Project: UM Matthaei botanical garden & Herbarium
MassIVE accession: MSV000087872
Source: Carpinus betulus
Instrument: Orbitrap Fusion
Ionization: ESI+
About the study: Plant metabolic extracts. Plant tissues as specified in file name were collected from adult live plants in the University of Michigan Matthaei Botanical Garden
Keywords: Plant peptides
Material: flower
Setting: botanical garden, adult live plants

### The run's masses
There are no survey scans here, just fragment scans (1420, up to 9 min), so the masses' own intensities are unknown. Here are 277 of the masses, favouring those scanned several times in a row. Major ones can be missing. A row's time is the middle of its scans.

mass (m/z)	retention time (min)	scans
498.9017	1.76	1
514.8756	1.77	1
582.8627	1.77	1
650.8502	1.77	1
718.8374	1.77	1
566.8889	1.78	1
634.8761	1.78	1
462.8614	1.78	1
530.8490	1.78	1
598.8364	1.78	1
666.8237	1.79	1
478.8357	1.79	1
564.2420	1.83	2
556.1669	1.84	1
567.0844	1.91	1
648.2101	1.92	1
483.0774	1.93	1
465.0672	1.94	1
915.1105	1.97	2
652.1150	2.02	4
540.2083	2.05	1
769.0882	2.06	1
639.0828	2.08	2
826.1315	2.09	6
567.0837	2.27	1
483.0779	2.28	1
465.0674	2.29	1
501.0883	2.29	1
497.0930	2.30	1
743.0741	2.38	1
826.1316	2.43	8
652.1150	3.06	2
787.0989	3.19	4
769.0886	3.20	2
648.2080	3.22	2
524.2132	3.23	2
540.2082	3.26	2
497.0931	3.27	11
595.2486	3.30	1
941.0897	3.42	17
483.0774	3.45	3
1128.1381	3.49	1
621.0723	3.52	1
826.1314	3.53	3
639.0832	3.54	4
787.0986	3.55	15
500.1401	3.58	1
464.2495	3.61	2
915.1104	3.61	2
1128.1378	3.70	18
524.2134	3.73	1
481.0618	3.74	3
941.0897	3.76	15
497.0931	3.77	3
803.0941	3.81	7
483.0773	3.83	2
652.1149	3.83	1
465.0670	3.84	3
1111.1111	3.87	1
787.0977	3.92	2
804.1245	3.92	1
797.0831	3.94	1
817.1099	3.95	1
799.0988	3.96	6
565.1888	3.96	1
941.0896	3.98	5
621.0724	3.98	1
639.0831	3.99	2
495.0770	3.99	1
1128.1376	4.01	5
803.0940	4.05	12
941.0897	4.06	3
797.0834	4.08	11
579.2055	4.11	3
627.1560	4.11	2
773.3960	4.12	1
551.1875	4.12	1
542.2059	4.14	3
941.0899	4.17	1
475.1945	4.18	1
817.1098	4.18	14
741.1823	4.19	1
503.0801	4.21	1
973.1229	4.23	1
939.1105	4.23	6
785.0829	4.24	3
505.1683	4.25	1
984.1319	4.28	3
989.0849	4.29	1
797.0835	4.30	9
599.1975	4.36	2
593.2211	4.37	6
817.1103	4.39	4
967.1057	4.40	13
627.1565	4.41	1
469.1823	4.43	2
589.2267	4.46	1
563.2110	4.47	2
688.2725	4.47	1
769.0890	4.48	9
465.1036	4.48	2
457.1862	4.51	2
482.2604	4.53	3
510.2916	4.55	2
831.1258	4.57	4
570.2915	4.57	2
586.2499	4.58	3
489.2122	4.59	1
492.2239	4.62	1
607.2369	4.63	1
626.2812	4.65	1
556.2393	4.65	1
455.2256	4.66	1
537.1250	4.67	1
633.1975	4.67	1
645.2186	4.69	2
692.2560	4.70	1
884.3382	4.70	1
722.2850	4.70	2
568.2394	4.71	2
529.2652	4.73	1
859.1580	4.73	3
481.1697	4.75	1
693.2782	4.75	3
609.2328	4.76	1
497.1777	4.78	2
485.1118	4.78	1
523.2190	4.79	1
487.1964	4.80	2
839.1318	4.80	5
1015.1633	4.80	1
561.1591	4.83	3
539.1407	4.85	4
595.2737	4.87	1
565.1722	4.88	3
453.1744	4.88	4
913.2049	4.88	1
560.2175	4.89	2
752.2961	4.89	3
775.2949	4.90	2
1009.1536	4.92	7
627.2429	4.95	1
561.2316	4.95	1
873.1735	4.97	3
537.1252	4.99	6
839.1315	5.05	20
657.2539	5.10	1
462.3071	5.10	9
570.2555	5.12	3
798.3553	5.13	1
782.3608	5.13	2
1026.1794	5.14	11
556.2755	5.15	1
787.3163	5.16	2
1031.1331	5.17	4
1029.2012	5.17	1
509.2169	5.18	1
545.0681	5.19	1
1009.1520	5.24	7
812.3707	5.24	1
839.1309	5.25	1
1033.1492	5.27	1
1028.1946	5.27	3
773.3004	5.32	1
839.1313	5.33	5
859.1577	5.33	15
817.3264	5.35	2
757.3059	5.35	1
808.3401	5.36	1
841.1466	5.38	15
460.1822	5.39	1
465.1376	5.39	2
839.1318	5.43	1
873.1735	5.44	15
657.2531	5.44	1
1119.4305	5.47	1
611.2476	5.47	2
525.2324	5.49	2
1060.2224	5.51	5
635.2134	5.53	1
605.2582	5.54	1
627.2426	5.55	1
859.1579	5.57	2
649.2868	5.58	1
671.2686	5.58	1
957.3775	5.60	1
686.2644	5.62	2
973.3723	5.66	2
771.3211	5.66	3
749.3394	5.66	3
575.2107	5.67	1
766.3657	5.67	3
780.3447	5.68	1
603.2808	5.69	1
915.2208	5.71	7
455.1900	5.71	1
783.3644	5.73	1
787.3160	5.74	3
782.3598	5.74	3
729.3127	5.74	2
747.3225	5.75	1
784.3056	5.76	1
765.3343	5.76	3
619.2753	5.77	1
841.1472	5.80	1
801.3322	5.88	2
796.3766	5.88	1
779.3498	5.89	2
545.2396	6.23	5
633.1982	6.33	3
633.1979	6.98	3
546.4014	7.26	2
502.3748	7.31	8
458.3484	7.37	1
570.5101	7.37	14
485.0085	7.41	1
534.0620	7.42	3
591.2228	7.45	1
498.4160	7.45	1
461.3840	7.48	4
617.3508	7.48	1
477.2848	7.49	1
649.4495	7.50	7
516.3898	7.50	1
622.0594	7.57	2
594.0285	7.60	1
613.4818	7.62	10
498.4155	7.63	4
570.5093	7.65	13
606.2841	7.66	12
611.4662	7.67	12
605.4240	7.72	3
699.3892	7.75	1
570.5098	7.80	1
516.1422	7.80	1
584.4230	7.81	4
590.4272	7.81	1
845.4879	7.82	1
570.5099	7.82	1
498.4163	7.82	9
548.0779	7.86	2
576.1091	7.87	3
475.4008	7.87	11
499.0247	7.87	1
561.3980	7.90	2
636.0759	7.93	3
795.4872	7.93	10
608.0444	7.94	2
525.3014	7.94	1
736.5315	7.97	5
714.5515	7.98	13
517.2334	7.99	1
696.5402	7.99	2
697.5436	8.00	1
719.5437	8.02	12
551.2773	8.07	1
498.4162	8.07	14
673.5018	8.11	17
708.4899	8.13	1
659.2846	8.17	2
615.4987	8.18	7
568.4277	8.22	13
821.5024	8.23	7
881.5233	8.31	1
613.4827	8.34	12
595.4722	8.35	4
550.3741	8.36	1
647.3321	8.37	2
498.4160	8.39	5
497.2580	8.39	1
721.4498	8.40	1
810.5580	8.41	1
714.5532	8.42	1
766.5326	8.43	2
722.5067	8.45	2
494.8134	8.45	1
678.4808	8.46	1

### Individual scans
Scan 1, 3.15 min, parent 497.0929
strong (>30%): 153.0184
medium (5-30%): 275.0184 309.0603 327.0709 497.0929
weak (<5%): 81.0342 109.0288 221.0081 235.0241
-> [M+H]+ of C21H20O14. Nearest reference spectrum 3,4-di-O-galloylquinic acid, C1C(OC(=O)c2cc(O)c(O)c(O)c2)C(OC(=O)c2cc(O)c(O)c(O)c2)C(O)CC1(O)C(=O)O; the fit is partial, so an isomer is as likely. Class: Organic oxygen compounds > Organooxygen compounds.
Fragment ions:
  m/z 497.0929 precursor
  m/z 327.0709 C14H15O9+
  m/z 309.0603 C14H13O8+
  m/z 153.0184 C7H5O4+

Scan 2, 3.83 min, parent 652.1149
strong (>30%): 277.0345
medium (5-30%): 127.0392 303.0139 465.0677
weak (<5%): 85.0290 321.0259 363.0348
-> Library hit: Corilagin; C27H22O18; [M+NH4]+; O=C(OC1OC2COC(=O)c3cc(O)c(O)c(O)c3-c3c(cc(O)c(O)c3O)C(=O)OC(C2O)C1O)c1cc(O)c(O)c(O)c1. A positional isomer or stereoisomer could give the same spectrum. Belongs to Phenylpropanoids and polyketides / Tannins.
Fragment ions:
  m/z 465.0677 C20H17O13+
  m/z 363.0348 C16H11O10+
  m/z 321.0259 C14H9O9+
  m/z 277.0345 C13H9O7+
  m/z 127.0392 C6H7O3+
  m/z 85.0290 C4H5O2+

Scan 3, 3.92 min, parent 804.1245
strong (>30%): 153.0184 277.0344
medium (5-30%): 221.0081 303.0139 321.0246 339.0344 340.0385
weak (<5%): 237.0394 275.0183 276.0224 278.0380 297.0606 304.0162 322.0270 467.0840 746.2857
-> [M+NH4]+ of C34H26O22; a weak lead is O=C(OC1OC2COC(=O)c3cc(O)c(O)c(O)c3-c3c(cc(O)c(O)c3O)C(=O)OC(C2O)C1OC(=O)c1cc(O)c(O)c(O)c1)c1cc(O)c(O)c(O)c1 or something close to it. Likely class: Tannins.
Fragment ions:
  m/z 467.0840 C20H19O13+
  m/z 339.0344 C14H11O10+
  m/z 322.0270 C6H12NO14+
  m/z 321.0246 C14H9O9+
  m/z 297.0606 C13H13O8+
  m/z 277.0344 C13H9O7+
  m/z 275.0183 C13H7O7+
  m/z 153.0184 C7H5O4+

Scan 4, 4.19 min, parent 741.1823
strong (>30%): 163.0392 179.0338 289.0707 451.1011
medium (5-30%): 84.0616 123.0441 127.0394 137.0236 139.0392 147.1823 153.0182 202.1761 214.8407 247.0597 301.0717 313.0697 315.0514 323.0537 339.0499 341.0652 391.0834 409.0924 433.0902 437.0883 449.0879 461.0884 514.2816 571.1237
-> Likely cinchonain IIa, O=C1CC(c2ccc(O)c(O)c2)c2c(cc(O)c3c2OC(c2ccc(O)c(O)c2)C(O)C3c2c(O)cc(O)c3c2OC(c2ccc(O)c(O)c2)C(O)C3)O1 (C39H32O15, [M+H]+). Likely class: Flavonoids.
Ranked candidates for C39H32O15 [M+H]+:
  cinchonain IIa, O=C1CC(c2ccc(O)c(O)c2)c2c(cc(O)c3c2OC(c2ccc(O)c(O)c2)C(O)C3c2c(O)cc(O)c3c2OC(c2ccc(O)c(O)c2)C(O)C3)O1: 75%
  something else: 25%
Fragment ions:
  m/z 571.1237 C31H23O11+
  m/z 461.0884 C25H17O9+
  m/z 451.1011 C24H19O9+
  m/z 449.0879 C24H17O9+
  m/z 437.0883 C23H17O9+
  m/z 433.0902 C24H17O8+
  m/z 409.0924 C22H17O8+
  m/z 391.0834 C22H15O7+
  m/z 341.0652 C18H13O7+
  m/z 339.0499 C18H11O7+
  m/z 323.0537 C18H11O6+
  m/z 315.0514 C16H11O7+
  m/z 313.0697 C17H13O6+
  m/z 301.0717 C16H13O6+
  m/z 289.0707 C15H13O6+ (piece *c1c(O)cc(O)c2c1OC(c1ccc(O)c(O)c1)C(O)C2)
  m/z 247.0597 C13H11O5+
  m/z 179.0338 C9H7O4+
  m/z 163.0392 C9H7O3+
  m/z 153.0182 C7H5O4+
  m/z 139.0392 C7H7O3+
  m/z 137.0236 C7H5O3+
  m/z 127.0394 C6H7O3+
  m/z 123.0441 C7H7O2+

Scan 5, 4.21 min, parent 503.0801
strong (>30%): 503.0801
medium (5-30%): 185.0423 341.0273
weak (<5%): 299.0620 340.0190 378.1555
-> [M+Na]+ of C21H20O13; a weak lead is Myricetin-3-O-galactoside, O=c1c(OC2OC(CO)C(O)C(O)C2O)c(-c2cc(O)c(O)c(O)c2)oc2cc(O)cc(O)c12 or something close to it. Likely class: Flavonoids.
Fragment ions:
  m/z 503.0801 precursor
  m/z 341.0273 C15H10NaO8+
  m/z 340.0190 C15H9NaO8+•
  m/z 299.0620 C9H15O11+
  m/z 185.0423 C6H10NaO5+

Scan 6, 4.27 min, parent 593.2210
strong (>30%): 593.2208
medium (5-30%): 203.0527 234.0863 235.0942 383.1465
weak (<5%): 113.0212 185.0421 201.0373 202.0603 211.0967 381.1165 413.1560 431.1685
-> [M+Na]+ of C27H38O13; a weak lead is Rourinoside, COc1cc(C(OC2OC(CO)C(O)C(O)C2O)C(CO)Oc2c(OC)cc(CCCO)cc2OC)ccc1O or something close to it. Likely class: Lignan glycosides.
Ranked candidates for C27H38O13 [M+Na]+:
  Rourinoside, COc1cc(C(OC2OC(CO)C(O)C(O)C2O)C(CO)Oc2c(OC)cc(CCCO)cc2OC)ccc1O: 42%
  something else: 58%
Fragment ions:
  m/z 593.2208 precursor
  m/z 431.1685 C21H28NaO8+
  m/z 413.1560 C21H26NaO7+
  m/z 383.1465 C20H24NaO6+
  m/z 235.0942 C11H16NaO4+
  m/z 234.0863 C11H15NaO4+•
  m/z 203.0527 C6H12NaO6+
  m/z 201.0373 C6H10NaO6+
  m/z 185.0421 C6H10NaO5+

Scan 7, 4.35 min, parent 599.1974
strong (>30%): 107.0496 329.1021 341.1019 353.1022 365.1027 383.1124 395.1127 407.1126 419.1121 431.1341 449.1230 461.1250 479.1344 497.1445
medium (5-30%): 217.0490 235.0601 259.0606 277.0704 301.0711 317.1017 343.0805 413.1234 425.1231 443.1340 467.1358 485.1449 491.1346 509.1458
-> [M+H]+ of C27H34O15; best candidate, uncertain: Phloretin + C-Hex, C-Hex, O=C(CCc1ccc(O)cc1)c1c(O)c(C2OC(CO)C(O)C(O)C2O)c(O)c(C2OC(CO)C(O)C(O)C2O)c1O. Likely class: Linear 1,3-diarylpropanoids.
Ranked candidates for C27H34O15 [M+H]+:
  Phloretin + C-Hex, C-Hex, O=C(CCc1ccc(O)cc1)c1c(O)c(C2OC(CO)C(O)C(O)C2O)c(O)c(C2OC(CO)C(O)C(O)C2O)c1O: 52%
  O=C(CCc1cc(C2OC(CO)C(O)C(O)C2O)c(O)c(C2OC(CO)C(O)C(O)C2O)c1)c1c(O)cc(O)cc1O: 3%
  something else: 45%
Fragment ions:
  m/z 509.1458 C27H25O10+
  m/z 497.1445 C26H25O10+
  m/z 485.1449 C25H25O10+
  m/z 479.1344 C26H23O9+
  m/z 467.1358 C25H23O9+
  m/z 449.1230 C25H21O8+
  m/z 431.1341 C22H23O9+
  m/z 419.1121 C24H19O7+
  m/z 343.0805 C18H15O7+
  m/z 341.1019 C19H17O6+
  m/z 329.1021 C18H17O6+
  m/z 317.1017 C17H17O6+
  m/z 301.0711 C16H13O6+
  m/z 277.0704 C14H13O6+
  m/z 259.0606 C14H11O5+
  m/z 235.0601 C12H11O5+
  m/z 217.0490 C12H9O4+
  m/z 107.0496 C7H7O+

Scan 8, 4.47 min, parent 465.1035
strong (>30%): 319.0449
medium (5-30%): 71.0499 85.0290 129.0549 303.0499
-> C21H20O12, seen as [M+H]+. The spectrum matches Myricitrin, CC1OC(Oc2c(-c3cc(O)c(O)c(O)c3)oc3cc(O)cc(O)c3c2=O)C(O)C(O)C1O (MSI level 2). A positional isomer or stereoisomer could give the same spectrum. Belongs to Phenylpropanoids and polyketides > Flavonoids.
Fragment ions:
  m/z 319.0449 C15H11O8+
  m/z 129.0549 C6H9O3+
  m/z 85.0290 C4H5O2+
  m/z 71.0499 C4H7O+

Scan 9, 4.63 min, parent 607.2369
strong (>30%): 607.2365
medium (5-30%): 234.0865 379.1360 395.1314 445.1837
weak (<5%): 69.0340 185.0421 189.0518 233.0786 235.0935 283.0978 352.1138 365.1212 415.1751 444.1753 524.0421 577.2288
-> [M+Na]+ of C28H40O13; a weak lead is COc1cc(CCCO)cc(OC)c1OC(CO)Cc1cc(OC)c(OC2OC(CO)C(O)C(O)C2O)c(OC)c1 or something close to it. Likely class: Lignan glycosides.
Fragment ions:
  m/z 607.2365 precursor
  m/z 577.2288 C27H38NaO12+
  m/z 445.1837 C22H30NaO8+
  m/z 444.1753 C22H29NaO8+•
  m/z 395.1314 C17H24NaO9+
  m/z 379.1360 C17H24NaO8+
  m/z 365.1212 C16H22NaO8+
  m/z 235.0935 C11H16NaO4+
  m/z 234.0865 C11H15NaO4+•
  m/z 233.0786 C11H14NaO4+
  m/z 189.0518 C9H10NaO3+
  m/z 185.0421 C6H10NaO5+

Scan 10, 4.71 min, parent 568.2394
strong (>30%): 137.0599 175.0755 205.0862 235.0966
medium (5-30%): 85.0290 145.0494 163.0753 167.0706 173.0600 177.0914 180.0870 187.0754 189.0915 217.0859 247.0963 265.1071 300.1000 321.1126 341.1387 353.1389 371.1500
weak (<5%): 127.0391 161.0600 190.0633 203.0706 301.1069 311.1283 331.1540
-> [M+NH4]+ of C27H34O12; a weak lead is Isoeucommin A, COc1cc(C2OCC3C(c4cc(OC)c(O)c(OC)c4)OCC23)ccc1OC1OC(CO)C(O)C(O)C1O or something close to it. Likely class: Lignan glycosides.
Ranked candidates for C27H34O12 [M+NH4]+:
  Isoeucommin A, COc1cc(C2OCC3C(c4cc(OC)c(O)c(OC)c4)OCC23)ccc1OC1OC(CO)C(O)C(O)C1O: 26%
  Eucommin A, COc1cc(C2OCC3C(c4cc(OC)c(OC5OC(CO)C(O)C(O)C5O)c(OC)c4)OCC23)ccc1O: 11%
  something else: 63%
Fragment ions:
  m/z 371.1500 C21H23O6+
  m/z 341.1387 C20H21O5+
  m/z 301.1069 C17H17O5+
  m/z 265.1071 C14H17O5+
  m/z 247.0963 C14H15O4+
  m/z 235.0966 C13H15O4+
  m/z 217.0859 C13H13O3+
  m/z 205.0862 C12H13O3+
  m/z 189.0915 C12H13O2+
  m/z 187.0754 C12H11O2+
  m/z 180.0870 C6H14NO5+
  m/z 177.0914 C11H13O2+
  m/z 175.0755 C11H11O2+
  m/z 173.0600 C11H9O2+
  m/z 167.0706 C9H11O3+
  m/z 163.0753 C10H11O2+
  m/z 161.0600 C10H9O2+
  m/z 145.0494 C6H9O4+
  m/z 137.0599 C8H9O2+
  m/z 85.0290 C4H5O2+

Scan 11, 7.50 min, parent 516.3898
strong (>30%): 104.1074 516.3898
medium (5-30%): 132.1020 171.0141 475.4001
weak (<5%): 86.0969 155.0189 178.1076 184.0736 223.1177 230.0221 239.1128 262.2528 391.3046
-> [M+H]+ of C28H53NO7; a weak lead is LDGCC 18:1, CCCCCCCCC=CCCCCCCCC(=O)OCC(O)COC(OCC[N+](C)(C)C)C(=O)[O-] or something close to it. This scan alone may not settle the call.
Fragment ions:
  m/z 516.3898 precursor
  m/z 391.3046 C21H43O6+
  m/z 262.2528 C18H32N+
  m/z 239.1128 C9H19O7+
  m/z 223.1177 C9H19O6+
  m/z 178.1076 C7H16NO4+
  m/z 132.1020 C6H14NO2+
  m/z 104.1074 C5H14NO+
  m/z 86.0969 C5H12N+

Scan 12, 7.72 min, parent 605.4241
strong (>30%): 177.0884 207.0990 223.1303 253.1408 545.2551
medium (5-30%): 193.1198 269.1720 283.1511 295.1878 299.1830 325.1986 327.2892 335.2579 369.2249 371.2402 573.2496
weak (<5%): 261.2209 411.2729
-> [M+Na]+ of C30H62O10; a weak lead is Polidocanol, CCCCCCCCCCCCOCCOCCOCCOCCOCCOCCOCCOCCOCCO or something close to it. This ion alone may not settle the call.
Fragment ions:
  m/z 371.2402 C18H36NaO6+
  m/z 327.2892 C20H39O3+
  m/z 299.1830 C14H28NaO5+
  m/z 269.1720 C13H26NaO4+

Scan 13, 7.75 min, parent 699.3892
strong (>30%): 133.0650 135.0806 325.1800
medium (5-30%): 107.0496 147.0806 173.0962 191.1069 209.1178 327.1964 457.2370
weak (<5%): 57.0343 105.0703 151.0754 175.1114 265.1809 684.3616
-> [M+H]+ of C43H54O8; a weak lead is CCCCOCC(O)COc1ccc(C(C)(C)c2ccc(OCC(O)COc3ccc(C(C)(C)c4ccc(OCC5CO5)cc4)cc3)cc2)cc1 or something close to it. Likely class: Benzene and substituted derivatives.
Ranked candidates for C43H54O8 [M+H]+:
  CCCCOCC(O)COc1ccc(C(C)(C)c2ccc(OCC(O)COc3ccc(C(C)(C)c4ccc(OCC5CO5)cc4)cc3)cc2)cc1: 40%
  CC(C)COCC(O)COc1ccc(C(C)(C)c2ccc(OCC(O)COc3ccc(C(C)(C)c4ccc(OCC5CO5)cc4)cc3)cc2)cc1: 12%
  something else: 48%
Fragment ions:
  m/z 457.2370 C30H33O4+
  m/z 327.1964 C21H27O3+
  m/z 325.1800 C21H25O3+
  m/z 265.1809 C16H25O3+
  m/z 209.1178 C12H17O3+
  m/z 191.1069 C12H15O2+
  m/z 173.0962 C12H13O+
  m/z 147.0806 C10H11O+
  m/z 135.0806 C9H11O+
  m/z 133.0650 C9H9O+
  m/z 107.0496 C7H7O+
  m/z 105.0703 C8H9+

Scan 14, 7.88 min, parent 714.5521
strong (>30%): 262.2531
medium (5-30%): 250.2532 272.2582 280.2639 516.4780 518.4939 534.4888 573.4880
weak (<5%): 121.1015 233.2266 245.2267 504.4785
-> Tentatively the lipid HexCer 34:2;O3 (C40H75NO9, [M+H]+).
Fragment ions:
  m/z 573.4880 C37H65O4+
  m/z 534.4888 C34H64NO3+
  m/z 518.4939 C34H64NO2+
  m/z 516.4780 C34H62NO2+
  m/z 504.4785 C33H62NO2+
  m/z 280.2639 C18H34NO+
  m/z 272.2582 C16H34NO2+
  m/z 262.2531 C18H32N+
  m/z 250.2532 C17H32N+
  m/z 245.2267 C18H29+
  m/z 233.2266 C17H29+

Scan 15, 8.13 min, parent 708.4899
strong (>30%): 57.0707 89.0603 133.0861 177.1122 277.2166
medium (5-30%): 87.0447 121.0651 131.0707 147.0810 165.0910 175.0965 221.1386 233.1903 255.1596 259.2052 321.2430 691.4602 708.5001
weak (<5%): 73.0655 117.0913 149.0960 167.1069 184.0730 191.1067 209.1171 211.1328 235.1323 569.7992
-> [M+NH4]+ of C36H66O12; best candidate, uncertain: Octoxynol-11, CC(C)(C)CC(C)(C)c1ccc(OCCOCCOCCOCCOCCOCCOCCOCCOCCOCCOCCO)cc1. Likely class: Benzene and substituted derivatives.
Ranked candidates for C36H66O12 [M+NH4]+:
  Octoxynol-11, CC(C)(C)CC(C)(C)c1ccc(OCCOCCOCCOCCOCCOCCOCCOCCOCCOCCOCCO)cc1: 64%
  CCCCCCCCc1ccc(OCCOCCOCCOCCOCCOCCOCCOCCOCCOCCOCCO)cc1: 3%
  something else: 33%
Fragment ions:
  m/z 691.4602 C36H67O12+
  m/z 321.2430 C20H33O3+
  m/z 277.2166 C18H29O2+
  m/z 259.2052 C18H27O+
  m/z 255.1596 C14H23O4+
  m/z 233.1903 C16H25O+
  m/z 221.1386 C10H21O5+
  m/z 209.1171 C12H17O3+
  m/z 191.1067 C12H15O2+
  m/z 177.1122 C8H17O4+
  m/z 175.0965 C8H15O4+
  m/z 167.1069 C10H15O2+
  m/z 165.0910 C10H13O2+
  m/z 149.0960 C10H13O+
  m/z 147.0810 C10H11O+
  m/z 133.0861 C6H13O3+
  m/z 131.0707 C6H11O3+
  m/z 121.0651 C8H9O+
  m/z 89.0603 C4H9O2+
  m/z 87.0447 C4H7O2+
  m/z 57.0707 C4H9+

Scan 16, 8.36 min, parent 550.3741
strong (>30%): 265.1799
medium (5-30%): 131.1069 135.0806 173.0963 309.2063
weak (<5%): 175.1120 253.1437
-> [M+NH4]+ of C31H48O7; best candidate, uncertain: CCCCOCCOCC(O)COc1ccc(C(C)(C)c2ccc(OCC(O)COCCCC)cc2)cc1. Likely class: Benzene and substituted derivatives.
Ranked candidates for C31H48O7 [M+NH4]+:
  CCCCOCCOCC(O)COc1ccc(C(C)(C)c2ccc(OCC(O)COCCCC)cc2)cc1: 65%
  CC(C)COCCOCC(O)COc1ccc(C(C)(C)c2ccc(OCC(O)COCC(C)C)cc2)cc1 (in silico): 3%
  something else: 32%
Fragment ions:
  m/z 309.2063 C18H29O4+
  m/z 265.1799 C16H25O3+
  m/z 253.1437 C14H21O4+
  m/z 173.0963 C12H13O+
  m/z 135.0806 C9H11O+
  m/z 131.1069 C7H15O2+

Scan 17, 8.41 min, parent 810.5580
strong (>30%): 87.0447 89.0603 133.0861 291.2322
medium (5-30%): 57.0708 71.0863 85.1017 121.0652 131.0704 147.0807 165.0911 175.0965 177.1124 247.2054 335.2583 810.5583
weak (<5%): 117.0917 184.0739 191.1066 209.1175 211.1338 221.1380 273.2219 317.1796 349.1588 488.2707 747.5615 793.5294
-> [M+NH4]+ of C41H76O14; a weak lead is CCCCCCCCCc1ccc(OCCOCCOCCOCCOCCOCCOCCOCCOCCOCCOCCOCCOCCO)cc1 or something close to it.
Ranked candidates for C41H76O14 [M+NH4]+:
  CCCCCCCCCc1ccc(OCCOCCOCCOCCOCCOCCOCCOCCOCCOCCOCCOCCOCCO)cc1: 23%
  CCCCCCC(C)(C)c1ccc(OCCOCCOCCOCCOCCOCCOCCOCCOCCOCCOCCOCCOCCO)cc1: 5%
  CCC(C)CCC(CC)c1ccc(OCCOCCOCCOCCOCCOCCOCCOCCOCCOCCOCCOCCOCCO)cc1: 5%
  CCCCCC(C)(CC)c1ccc(OCCOCCOCCOCCOCCOCCOCCOCCOCCOCCOCCOCCOCCO)cc1: 3%
  something else: 64%
Fragment ions:
  m/z 810.5583 precursor
  m/z 793.5294 C41H77O14+
  m/z 335.2583 C21H35O3+
  m/z 291.2322 C19H31O2+
  m/z 247.2054 C17H27O+
  m/z 191.1066 C12H15O2+
  m/z 177.1124 C8H17O4+
  m/z 175.0965 C8H15O4+
  m/z 165.0911 C10H13O2+
  m/z 147.0807 C10H11O+
  m/z 133.0861 C6H13O3+
  m/z 131.0704 C6H11O3+
  m/z 121.0652 C8H9O+
  m/z 89.0603 C4H9O2+
  m/z 87.0447 C4H7O2+
  m/z 85.1017 C6H13+
  m/z 71.0863 C5H11+
  m/z 57.0708 C4H9+

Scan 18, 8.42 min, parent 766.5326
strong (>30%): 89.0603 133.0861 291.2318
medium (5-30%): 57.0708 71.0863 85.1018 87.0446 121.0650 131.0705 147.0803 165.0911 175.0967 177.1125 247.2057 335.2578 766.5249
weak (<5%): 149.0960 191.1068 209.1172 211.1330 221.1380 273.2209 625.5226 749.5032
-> [M+NH4]+ of C39H72O13; a weak lead is CCCCCCCCCc1ccc(OCCOCCOCCOCCOCCOCCOCCOCCOCCOCCOCCOCCO)cc1 or something close to it.
Ranked candidates for C39H72O13 [M+NH4]+:
  CCCCCCCCCc1ccc(OCCOCCOCCOCCOCCOCCOCCOCCOCCOCCOCCOCCO)cc1: 33%
  CCCCCCC(C)(C)c1ccc(OCCOCCOCCOCCOCCOCCOCCOCCOCCOCCOCCOCCO)cc1: 4%
  something else: 63%
Fragment ions:
  m/z 766.5249 precursor
  m/z 335.2578 C21H35O3+
  m/z 291.2318 C19H31O2+
  m/z 273.2209 C19H29O+
  m/z 247.2057 C17H27O+
  m/z 221.1380 C10H21O5+
  m/z 177.1125 C8H17O4+
  m/z 175.0967 C8H15O4+
  m/z 165.0911 C10H13O2+
  m/z 147.0803 C10H11O+
  m/z 133.0861 C6H13O3+
  m/z 131.0705 C6H11O3+
  m/z 121.0650 C8H9O+
  m/z 89.0603 C4H9O2+
  m/z 87.0446 C4H7O2+
  m/z 85.1018 C6H13+
  m/z 71.0863 C5H11+
  m/z 57.0708 C4H9+

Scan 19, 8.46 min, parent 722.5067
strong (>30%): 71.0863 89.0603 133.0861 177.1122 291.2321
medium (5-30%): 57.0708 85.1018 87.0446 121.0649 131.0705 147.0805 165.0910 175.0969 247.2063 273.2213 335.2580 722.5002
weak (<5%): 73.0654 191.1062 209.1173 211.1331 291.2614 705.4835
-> [M+NH4]+ of C37H68O12; a weak lead is CCCCCCCCCc1ccc(OCCOCCOCCOCCOCCOCCOCCOCCOCCOCCOCCO)cc1 or something close to it. Likely class: Phenol ethers.
Ranked candidates for C37H68O12 [M+NH4]+:
  CCCCCCCCCc1ccc(OCCOCCOCCOCCOCCOCCOCCOCCOCCOCCOCCO)cc1: 37%
  CCCCCCC(C)(C)c1ccc(OCCOCCOCCOCCOCCOCCOCCOCCOCCOCCOCCO)cc1: 11%
  CCC(C)CCC(CC)c1ccc(OCCOCCOCCOCCOCCOCCOCCOCCOCCOCCOCCO)cc1: 6%
  something else: 46%
Fragment ions:
  m/z 722.5002 precursor
  m/z 335.2580 C21H35O3+
  m/z 291.2321 C19H31O2+
  m/z 273.2213 C19H29O+
  m/z 247.2063 C17H27O+
  m/z 209.1173 C12H17O3+
  m/z 177.1122 C8H17O4+
  m/z 175.0969 C8H15O4+
  m/z 165.0910 C10H13O2+
  m/z 147.0805 C10H11O+
  m/z 133.0861 C6H13O3+
  m/z 131.0705 C6H11O3+
  m/z 121.0649 C8H9O+
  m/z 89.0603 C4H9O2+
  m/z 87.0446 C4H7O2+
  m/z 85.1018 C6H13+
  m/z 73.0654 C4H9O+
  m/z 71.0863 C5H11+
  m/z 57.0708 C4H9+

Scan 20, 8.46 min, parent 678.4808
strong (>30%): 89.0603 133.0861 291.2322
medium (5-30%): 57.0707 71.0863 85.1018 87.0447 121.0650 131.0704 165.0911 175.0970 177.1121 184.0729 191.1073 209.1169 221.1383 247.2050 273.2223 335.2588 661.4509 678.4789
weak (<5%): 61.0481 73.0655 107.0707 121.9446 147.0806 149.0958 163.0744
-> [M+NH4]+ of C35H64O11; a weak lead is CCCCCCCCCc1ccc(OCCOCCOCCOCCOCCOCCOCCOCCOCCOCCO)cc1 or something close to it.
Ranked candidates for C35H64O11 [M+NH4]+:
  CCCCCCCCCc1ccc(OCCOCCOCCOCCOCCOCCOCCOCCOCCOCCO)cc1: 17%
  CCCCCCC(C)(C)c1ccc(OCCOCCOCCOCCOCCOCCOCCOCCOCCOCCO)cc1: 14%
  CC(C)CC(C)CC(C)c1ccc(OCCOCCOCCOCCOCCOCCOCCOCCOCCOCCO)cc1: 6%
  something else: 63%
Fragment ions:
  m/z 678.4789 precursor
  m/z 661.4509 C35H65O11+
  m/z 335.2588 C21H35O3+
  m/z 291.2322 C19H31O2+
  m/z 273.2223 C19H29O+
  m/z 247.2050 C17H27O+
  m/z 221.1383 C10H21O5+
  m/z 209.1169 C12H17O3+
  m/z 191.1073 C12H15O2+
  m/z 177.1121 C8H17O4+
  m/z 175.0970 C8H15O4+
  m/z 165.0911 C10H13O2+
  m/z 149.0958 C10H13O+
  m/z 147.0806 C10H11O+
  m/z 133.0861 C6H13O3+
  m/z 131.0704 C6H11O3+
  m/z 121.0650 C8H9O+
  m/z 89.0603 C4H9O2+
  m/z 87.0447 C4H7O2+
  m/z 85.1018 C6H13+
  m/z 73.0655 C4H9O+
  m/z 71.0863 C5H11+
  m/z 57.0707 C4H9+

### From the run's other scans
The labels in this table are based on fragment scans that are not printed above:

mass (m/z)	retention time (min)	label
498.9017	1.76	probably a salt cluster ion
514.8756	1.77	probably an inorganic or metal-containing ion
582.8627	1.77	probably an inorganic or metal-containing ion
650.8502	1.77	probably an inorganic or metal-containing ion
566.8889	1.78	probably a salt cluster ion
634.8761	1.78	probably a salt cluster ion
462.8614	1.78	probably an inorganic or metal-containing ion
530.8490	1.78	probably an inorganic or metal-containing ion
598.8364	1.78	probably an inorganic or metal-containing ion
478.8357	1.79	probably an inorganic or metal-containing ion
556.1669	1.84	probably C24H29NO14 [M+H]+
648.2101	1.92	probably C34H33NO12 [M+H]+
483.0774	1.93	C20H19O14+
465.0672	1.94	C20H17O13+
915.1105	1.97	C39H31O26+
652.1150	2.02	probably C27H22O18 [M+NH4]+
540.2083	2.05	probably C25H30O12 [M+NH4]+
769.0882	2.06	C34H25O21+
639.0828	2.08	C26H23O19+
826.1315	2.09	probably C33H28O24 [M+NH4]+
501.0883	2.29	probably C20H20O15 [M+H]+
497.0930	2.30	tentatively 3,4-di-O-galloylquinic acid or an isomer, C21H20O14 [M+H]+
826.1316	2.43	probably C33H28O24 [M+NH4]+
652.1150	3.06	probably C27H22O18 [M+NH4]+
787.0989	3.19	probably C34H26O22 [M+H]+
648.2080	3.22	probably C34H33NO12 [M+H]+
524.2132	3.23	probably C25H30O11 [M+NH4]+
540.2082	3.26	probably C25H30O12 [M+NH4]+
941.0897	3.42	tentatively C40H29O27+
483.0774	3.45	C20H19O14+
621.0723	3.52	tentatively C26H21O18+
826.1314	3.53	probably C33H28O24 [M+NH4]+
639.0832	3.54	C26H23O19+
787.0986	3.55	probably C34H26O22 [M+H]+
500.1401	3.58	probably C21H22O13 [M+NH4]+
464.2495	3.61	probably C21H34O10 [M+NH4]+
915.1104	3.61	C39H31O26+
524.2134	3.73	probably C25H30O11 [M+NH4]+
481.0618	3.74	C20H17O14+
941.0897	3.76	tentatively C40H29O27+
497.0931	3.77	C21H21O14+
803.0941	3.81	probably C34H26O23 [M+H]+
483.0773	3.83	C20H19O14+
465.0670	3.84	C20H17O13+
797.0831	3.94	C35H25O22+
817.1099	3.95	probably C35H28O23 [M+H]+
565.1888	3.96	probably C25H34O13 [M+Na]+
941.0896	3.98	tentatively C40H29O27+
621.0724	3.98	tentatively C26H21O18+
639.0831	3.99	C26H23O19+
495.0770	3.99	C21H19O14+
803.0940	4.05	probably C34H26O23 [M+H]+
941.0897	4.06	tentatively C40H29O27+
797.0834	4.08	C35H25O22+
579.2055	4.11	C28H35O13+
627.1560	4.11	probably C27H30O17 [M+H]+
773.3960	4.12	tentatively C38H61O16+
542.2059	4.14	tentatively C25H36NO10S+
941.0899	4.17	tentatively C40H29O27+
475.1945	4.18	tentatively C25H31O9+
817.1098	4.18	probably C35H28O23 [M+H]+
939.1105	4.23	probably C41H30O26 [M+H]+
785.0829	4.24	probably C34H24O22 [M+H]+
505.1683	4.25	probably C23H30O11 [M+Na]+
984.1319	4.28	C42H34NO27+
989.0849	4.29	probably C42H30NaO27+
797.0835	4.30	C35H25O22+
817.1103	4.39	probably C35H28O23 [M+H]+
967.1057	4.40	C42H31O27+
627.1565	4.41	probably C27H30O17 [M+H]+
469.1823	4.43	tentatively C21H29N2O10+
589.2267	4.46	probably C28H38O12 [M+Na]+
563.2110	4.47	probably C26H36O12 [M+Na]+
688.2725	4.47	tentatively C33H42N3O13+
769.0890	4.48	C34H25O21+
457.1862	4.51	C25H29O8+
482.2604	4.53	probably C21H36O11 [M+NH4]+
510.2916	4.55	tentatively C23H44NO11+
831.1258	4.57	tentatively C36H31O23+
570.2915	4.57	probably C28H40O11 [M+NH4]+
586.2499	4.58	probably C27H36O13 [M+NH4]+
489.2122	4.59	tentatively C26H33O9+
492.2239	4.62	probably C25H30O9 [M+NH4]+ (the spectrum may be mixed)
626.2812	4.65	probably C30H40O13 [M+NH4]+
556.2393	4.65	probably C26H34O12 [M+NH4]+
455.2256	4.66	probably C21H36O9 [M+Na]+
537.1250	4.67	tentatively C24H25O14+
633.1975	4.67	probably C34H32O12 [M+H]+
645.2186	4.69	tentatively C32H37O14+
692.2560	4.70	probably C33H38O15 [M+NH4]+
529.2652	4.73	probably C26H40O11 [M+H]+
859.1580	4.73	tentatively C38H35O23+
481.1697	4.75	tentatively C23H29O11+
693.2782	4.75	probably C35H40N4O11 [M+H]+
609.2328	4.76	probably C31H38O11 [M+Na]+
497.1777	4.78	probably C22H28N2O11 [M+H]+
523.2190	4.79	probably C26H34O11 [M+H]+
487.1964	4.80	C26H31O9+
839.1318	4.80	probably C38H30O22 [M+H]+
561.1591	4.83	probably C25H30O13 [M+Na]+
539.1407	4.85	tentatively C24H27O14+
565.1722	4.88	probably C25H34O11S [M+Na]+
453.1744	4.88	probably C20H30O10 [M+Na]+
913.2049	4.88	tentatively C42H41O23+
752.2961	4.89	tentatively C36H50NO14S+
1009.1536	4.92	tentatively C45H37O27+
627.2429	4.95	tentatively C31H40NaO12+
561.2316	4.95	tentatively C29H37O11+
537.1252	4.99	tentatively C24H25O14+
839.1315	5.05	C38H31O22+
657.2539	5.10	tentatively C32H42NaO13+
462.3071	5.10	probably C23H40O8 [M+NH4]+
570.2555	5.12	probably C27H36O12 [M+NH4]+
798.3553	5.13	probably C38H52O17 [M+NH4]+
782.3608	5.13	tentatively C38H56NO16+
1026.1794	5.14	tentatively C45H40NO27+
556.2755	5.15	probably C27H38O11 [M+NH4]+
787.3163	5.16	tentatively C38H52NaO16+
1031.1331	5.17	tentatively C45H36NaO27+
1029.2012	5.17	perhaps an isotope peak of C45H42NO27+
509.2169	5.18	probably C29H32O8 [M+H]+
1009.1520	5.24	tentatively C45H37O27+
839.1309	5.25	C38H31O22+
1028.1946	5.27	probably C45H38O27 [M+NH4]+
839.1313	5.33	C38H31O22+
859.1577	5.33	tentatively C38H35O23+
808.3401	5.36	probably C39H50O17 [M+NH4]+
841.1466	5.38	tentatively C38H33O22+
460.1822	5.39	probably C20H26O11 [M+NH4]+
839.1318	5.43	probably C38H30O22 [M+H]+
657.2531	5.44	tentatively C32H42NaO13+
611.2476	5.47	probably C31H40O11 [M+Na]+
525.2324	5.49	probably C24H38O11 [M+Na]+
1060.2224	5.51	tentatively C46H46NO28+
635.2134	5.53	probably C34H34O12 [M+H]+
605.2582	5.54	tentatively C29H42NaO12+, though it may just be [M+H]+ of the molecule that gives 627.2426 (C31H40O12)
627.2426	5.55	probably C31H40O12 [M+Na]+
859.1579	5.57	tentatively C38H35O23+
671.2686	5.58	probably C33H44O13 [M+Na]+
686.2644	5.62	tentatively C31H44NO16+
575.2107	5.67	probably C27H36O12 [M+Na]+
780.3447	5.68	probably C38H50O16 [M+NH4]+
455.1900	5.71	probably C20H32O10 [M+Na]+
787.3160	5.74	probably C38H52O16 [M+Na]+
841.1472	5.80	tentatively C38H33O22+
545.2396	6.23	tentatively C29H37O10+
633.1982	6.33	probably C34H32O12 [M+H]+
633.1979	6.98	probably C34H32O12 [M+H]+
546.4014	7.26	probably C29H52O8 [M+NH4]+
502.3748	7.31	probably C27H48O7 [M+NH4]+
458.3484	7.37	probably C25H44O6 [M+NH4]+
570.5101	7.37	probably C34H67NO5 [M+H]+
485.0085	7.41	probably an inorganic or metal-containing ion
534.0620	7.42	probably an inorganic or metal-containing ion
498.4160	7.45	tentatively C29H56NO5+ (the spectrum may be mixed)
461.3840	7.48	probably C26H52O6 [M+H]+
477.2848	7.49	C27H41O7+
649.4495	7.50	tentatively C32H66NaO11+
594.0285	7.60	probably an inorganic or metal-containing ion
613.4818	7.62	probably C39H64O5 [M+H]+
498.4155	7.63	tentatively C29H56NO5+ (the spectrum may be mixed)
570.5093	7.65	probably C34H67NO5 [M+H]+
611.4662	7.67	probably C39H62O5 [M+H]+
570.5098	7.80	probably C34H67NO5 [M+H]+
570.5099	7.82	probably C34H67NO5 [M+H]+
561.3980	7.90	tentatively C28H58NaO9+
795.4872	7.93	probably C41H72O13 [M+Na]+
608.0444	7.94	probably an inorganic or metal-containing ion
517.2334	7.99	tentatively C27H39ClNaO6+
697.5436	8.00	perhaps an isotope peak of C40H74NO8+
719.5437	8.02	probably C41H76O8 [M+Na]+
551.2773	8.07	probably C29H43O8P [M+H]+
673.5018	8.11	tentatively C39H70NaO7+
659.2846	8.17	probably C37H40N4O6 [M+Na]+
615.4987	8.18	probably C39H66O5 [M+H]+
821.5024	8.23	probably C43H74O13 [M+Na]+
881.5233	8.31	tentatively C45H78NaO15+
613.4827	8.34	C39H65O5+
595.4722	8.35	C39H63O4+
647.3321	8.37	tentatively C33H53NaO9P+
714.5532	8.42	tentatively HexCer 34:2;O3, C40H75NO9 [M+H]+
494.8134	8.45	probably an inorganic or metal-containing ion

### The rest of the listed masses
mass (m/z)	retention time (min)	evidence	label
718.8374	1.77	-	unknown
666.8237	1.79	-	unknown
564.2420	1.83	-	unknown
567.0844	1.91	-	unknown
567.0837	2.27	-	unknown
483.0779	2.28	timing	probably [M+H-H2O]+ of the molecule that gives 501.0883 (C20H20O15)
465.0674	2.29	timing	probably [M+H-2H2O]+ of the molecule that gives 501.0883 (C20H20O15)
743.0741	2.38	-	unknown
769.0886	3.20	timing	probably [M+H-H2O]+ of the molecule that gives 787.0989 (C34H26O22)
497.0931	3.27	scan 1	tentatively 3,4-di-O-galloylquinic acid or an isomer, C21H20O14 [M+H]+
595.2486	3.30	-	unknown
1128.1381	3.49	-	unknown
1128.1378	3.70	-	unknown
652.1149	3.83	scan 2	putatively Corilagin or an isomer, C27H22O18 [M+NH4]+
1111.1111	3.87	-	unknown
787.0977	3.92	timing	probably [M+H]+ of the molecule that gives 804.1245 (C34H26O22)
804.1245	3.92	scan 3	tentatively O=C(OC1OC2COC(=O)c3cc(O)c(O)c(O)c3-c3c(cc(O)c(O)c3O)C(=O)OC(C2O)C1OC(=O)c1cc(O)c(O)c(O)c1)c1cc(O)c(O)c(O)c1 or an isomer, C34H26O22 [M+NH4]+
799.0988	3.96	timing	probably [M+H-H2O]+ of the molecule that gives 817.1099 (C35H28O23)
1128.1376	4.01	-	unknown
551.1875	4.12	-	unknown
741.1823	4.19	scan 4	likely cinchonain IIa, C39H32O15 [M+H]+
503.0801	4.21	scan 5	tentatively Myricetin-3-O-galactoside or an isomer, C21H20O13 [M+Na]+
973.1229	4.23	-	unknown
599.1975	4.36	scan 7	tentatively Phloretin + C-Hex, C-Hex, C27H34O15 [M+H]+
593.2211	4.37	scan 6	tentatively Rourinoside or an isomer, C27H38O13 [M+Na]+
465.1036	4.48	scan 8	putatively Myricitrin or an isomer, C21H20O12 [M+H]+
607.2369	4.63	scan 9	tentatively COc1cc(CCCO)cc(OC)c1OC(CO)Cc1cc(OC)c(OC2OC(CO)C(O)C(O)C2O)c(OC)c1 or an isomer, C28H40O13 [M+Na]+
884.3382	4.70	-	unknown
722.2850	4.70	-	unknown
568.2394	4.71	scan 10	tentatively Isoeucommin A or an isomer, C27H34O12 [M+NH4]+
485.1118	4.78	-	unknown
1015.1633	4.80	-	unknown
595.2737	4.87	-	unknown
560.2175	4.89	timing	probably [M+NH4]+ of the molecule that gives 565.1722 (C25H34O11S)
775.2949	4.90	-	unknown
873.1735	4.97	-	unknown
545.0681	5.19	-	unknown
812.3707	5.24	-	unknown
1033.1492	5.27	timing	probably [M+Na]+ of the molecule that gives 1028.1946 (C45H38O27)
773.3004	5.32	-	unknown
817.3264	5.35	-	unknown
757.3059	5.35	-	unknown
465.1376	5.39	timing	probably [M+Na]+ of the molecule that gives 460.1822 (C20H26O11)
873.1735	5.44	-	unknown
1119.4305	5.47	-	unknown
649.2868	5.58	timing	probably [M+H]+ of the molecule that gives 671.2686 (C33H44O13)
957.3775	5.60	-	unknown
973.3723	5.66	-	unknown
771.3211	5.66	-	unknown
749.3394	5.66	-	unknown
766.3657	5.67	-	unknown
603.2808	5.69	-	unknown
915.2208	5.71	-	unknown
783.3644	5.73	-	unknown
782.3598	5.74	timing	probably [M+NH4]+ of the molecule that gives 787.3160 (C38H52O16)
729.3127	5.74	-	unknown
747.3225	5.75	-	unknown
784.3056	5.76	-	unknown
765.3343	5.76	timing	probably [M+H]+ of the molecule that gives 787.3160 (C38H52O16)
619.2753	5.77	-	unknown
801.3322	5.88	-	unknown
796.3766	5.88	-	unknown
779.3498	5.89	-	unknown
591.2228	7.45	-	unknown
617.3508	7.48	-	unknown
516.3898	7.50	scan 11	tentatively LDGCC 18:1 or an isomer, C28H53NO7 [M+H]+
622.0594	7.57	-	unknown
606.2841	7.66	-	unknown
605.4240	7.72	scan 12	tentatively Polidocanol or an isomer, C30H62O10 [M+Na]+, usually a lab contaminant
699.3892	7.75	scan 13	tentatively CCCCOCC(O)COc1ccc(C(C)(C)c2ccc(OCC(O)COc3ccc(C(C)(C)c4ccc(OCC5CO5)cc4)cc3)cc2)cc1 or an isomer, C43H54O8 [M+H]+
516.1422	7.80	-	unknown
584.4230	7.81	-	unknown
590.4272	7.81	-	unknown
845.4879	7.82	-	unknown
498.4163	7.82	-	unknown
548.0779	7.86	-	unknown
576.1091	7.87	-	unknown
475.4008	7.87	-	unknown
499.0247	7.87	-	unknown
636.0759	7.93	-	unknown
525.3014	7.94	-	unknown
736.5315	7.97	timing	probably [M+Na]+ of the molecule that gives 714.5515 (tentatively HexCer 34:2;O3)
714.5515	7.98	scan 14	tentatively HexCer 34:2;O3, C40H75NO9 [M+H]+
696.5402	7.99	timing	probably [M+H-H2O]+ of the molecule that gives 714.5515 (tentatively HexCer 34:2;O3)
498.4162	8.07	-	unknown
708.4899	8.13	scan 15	tentatively Octoxynol-11, C36H66O12 [M+NH4]+, usually a lab contaminant
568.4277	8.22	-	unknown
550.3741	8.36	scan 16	tentatively CCCCOCCOCC(O)COc1ccc(C(C)(C)c2ccc(OCC(O)COCCCC)cc2)cc1, C31H48O7 [M+NH4]+, usually a lab contaminant
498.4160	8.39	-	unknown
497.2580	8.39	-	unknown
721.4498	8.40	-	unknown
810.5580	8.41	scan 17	tentatively CCCCCCCCCc1ccc(OCCOCCOCCOCCOCCOCCOCCOCCOCCOCCOCCOCCOCCO)cc1 or an isomer, C41H76O14 [M+NH4]+, usually a lab contaminant
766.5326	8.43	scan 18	tentatively CCCCCCCCCc1ccc(OCCOCCOCCOCCOCCOCCOCCOCCOCCOCCOCCOCCO)cc1 or an isomer, C39H72O13 [M+NH4]+, usually a lab contaminant
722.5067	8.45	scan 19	tentatively CCCCCCCCCc1ccc(OCCOCCOCCOCCOCCOCCOCCOCCOCCOCCOCCO)cc1 or an isomer, C37H68O12 [M+NH4]+, usually a lab contaminant
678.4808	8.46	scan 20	tentatively CCCCCCCCCc1ccc(OCCOCCOCCOCCOCCOCCOCCOCCOCCOCCO)cc1 or an isomer, C35H64O11 [M+NH4]+, usually a lab contaminant

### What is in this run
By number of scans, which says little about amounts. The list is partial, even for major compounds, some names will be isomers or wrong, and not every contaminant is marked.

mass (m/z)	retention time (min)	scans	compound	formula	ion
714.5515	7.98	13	tentatively HexCer 34:2;O3	C40H75NO9	[M+H]+
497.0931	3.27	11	tentatively 3,4-di-O-galloylquinic acid or an isomer	C21H20O14	[M+H]+
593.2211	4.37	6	tentatively Rourinoside or an isomer	C27H38O13	[M+Na]+
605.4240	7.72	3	tentatively Polidocanol or an isomer, usually a lab contaminant	C30H62O10	[M+Na]+
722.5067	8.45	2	tentatively CCCCCCCCCc1ccc(OCCOCCOCCOCCOCCOCCOCCOCCOCCOCCOCCO)cc1 or an isomer, usually a lab contaminant	C37H68O12	[M+NH4]+
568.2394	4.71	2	tentatively Isoeucommin A or an isomer	C27H34O12	[M+NH4]+
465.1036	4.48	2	putatively Myricitrin or an isomer	C21H20O12	[M+H]+
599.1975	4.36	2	tentatively Phloretin + C-Hex, C-Hex	C27H34O15	[M+H]+
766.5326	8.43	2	tentatively CCCCCCCCCc1ccc(OCCOCCOCCOCCOCCOCCOCCOCCOCCOCCOCCOCCO)cc1 or an isomer, usually a lab contaminant	C39H72O13	[M+NH4]+
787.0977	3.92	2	tentatively O=C(OC1OC2COC(=O)c3cc(O)c(O)c(O)c3-c3c(cc(O)c(O)c3O)C(=O)OC(C2O)C1OC(=O)c1cc(O)c(O)c(O)c1)c1cc(O)c(O)c(O)c1 or an isomer	C34H26O22	probably [M+H]+
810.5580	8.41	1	tentatively CCCCCCCCCc1ccc(OCCOCCOCCOCCOCCOCCOCCOCCOCCOCCOCCOCCOCCO)cc1 or an isomer, usually a lab contaminant	C41H76O14	[M+NH4]+
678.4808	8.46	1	tentatively CCCCCCCCCc1ccc(OCCOCCOCCOCCOCCOCCOCCOCCOCCOCCO)cc1 or an isomer, usually a lab contaminant	C35H64O11	[M+NH4]+
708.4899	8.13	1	tentatively Octoxynol-11, usually a lab contaminant	C36H66O12	[M+NH4]+
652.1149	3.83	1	putatively Corilagin or an isomer	C27H22O18	[M+NH4]+
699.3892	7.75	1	tentatively CCCCOCC(O)COc1ccc(C(C)(C)c2ccc(OCC(O)COc3ccc(C(C)(C)c4ccc(OCC5CO5)cc4)cc3)cc2)cc1 or an isomer	C43H54O8	[M+H]+
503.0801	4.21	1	tentatively Myricetin-3-O-galactoside or an isomer	C21H20O13	[M+Na]+
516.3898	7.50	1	tentatively LDGCC 18:1 or an isomer	C28H53NO7	[M+H]+
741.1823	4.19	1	likely cinchonain IIa	C39H32O15	[M+H]+
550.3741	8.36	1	tentatively CCCCOCCOCC(O)COc1ccc(C(C)(C)c2ccc(OCC(O)COCCCC)cc2)cc1, usually a lab contaminant	C31H48O7	[M+NH4]+
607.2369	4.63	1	tentatively COc1cc(CCCO)cc(OC)c1OC(CO)Cc1cc(OC)c(OC2OC(CO)C(O)C(O)C2O)c(OC)c1 or an isomer	C28H40O13	[M+Na]+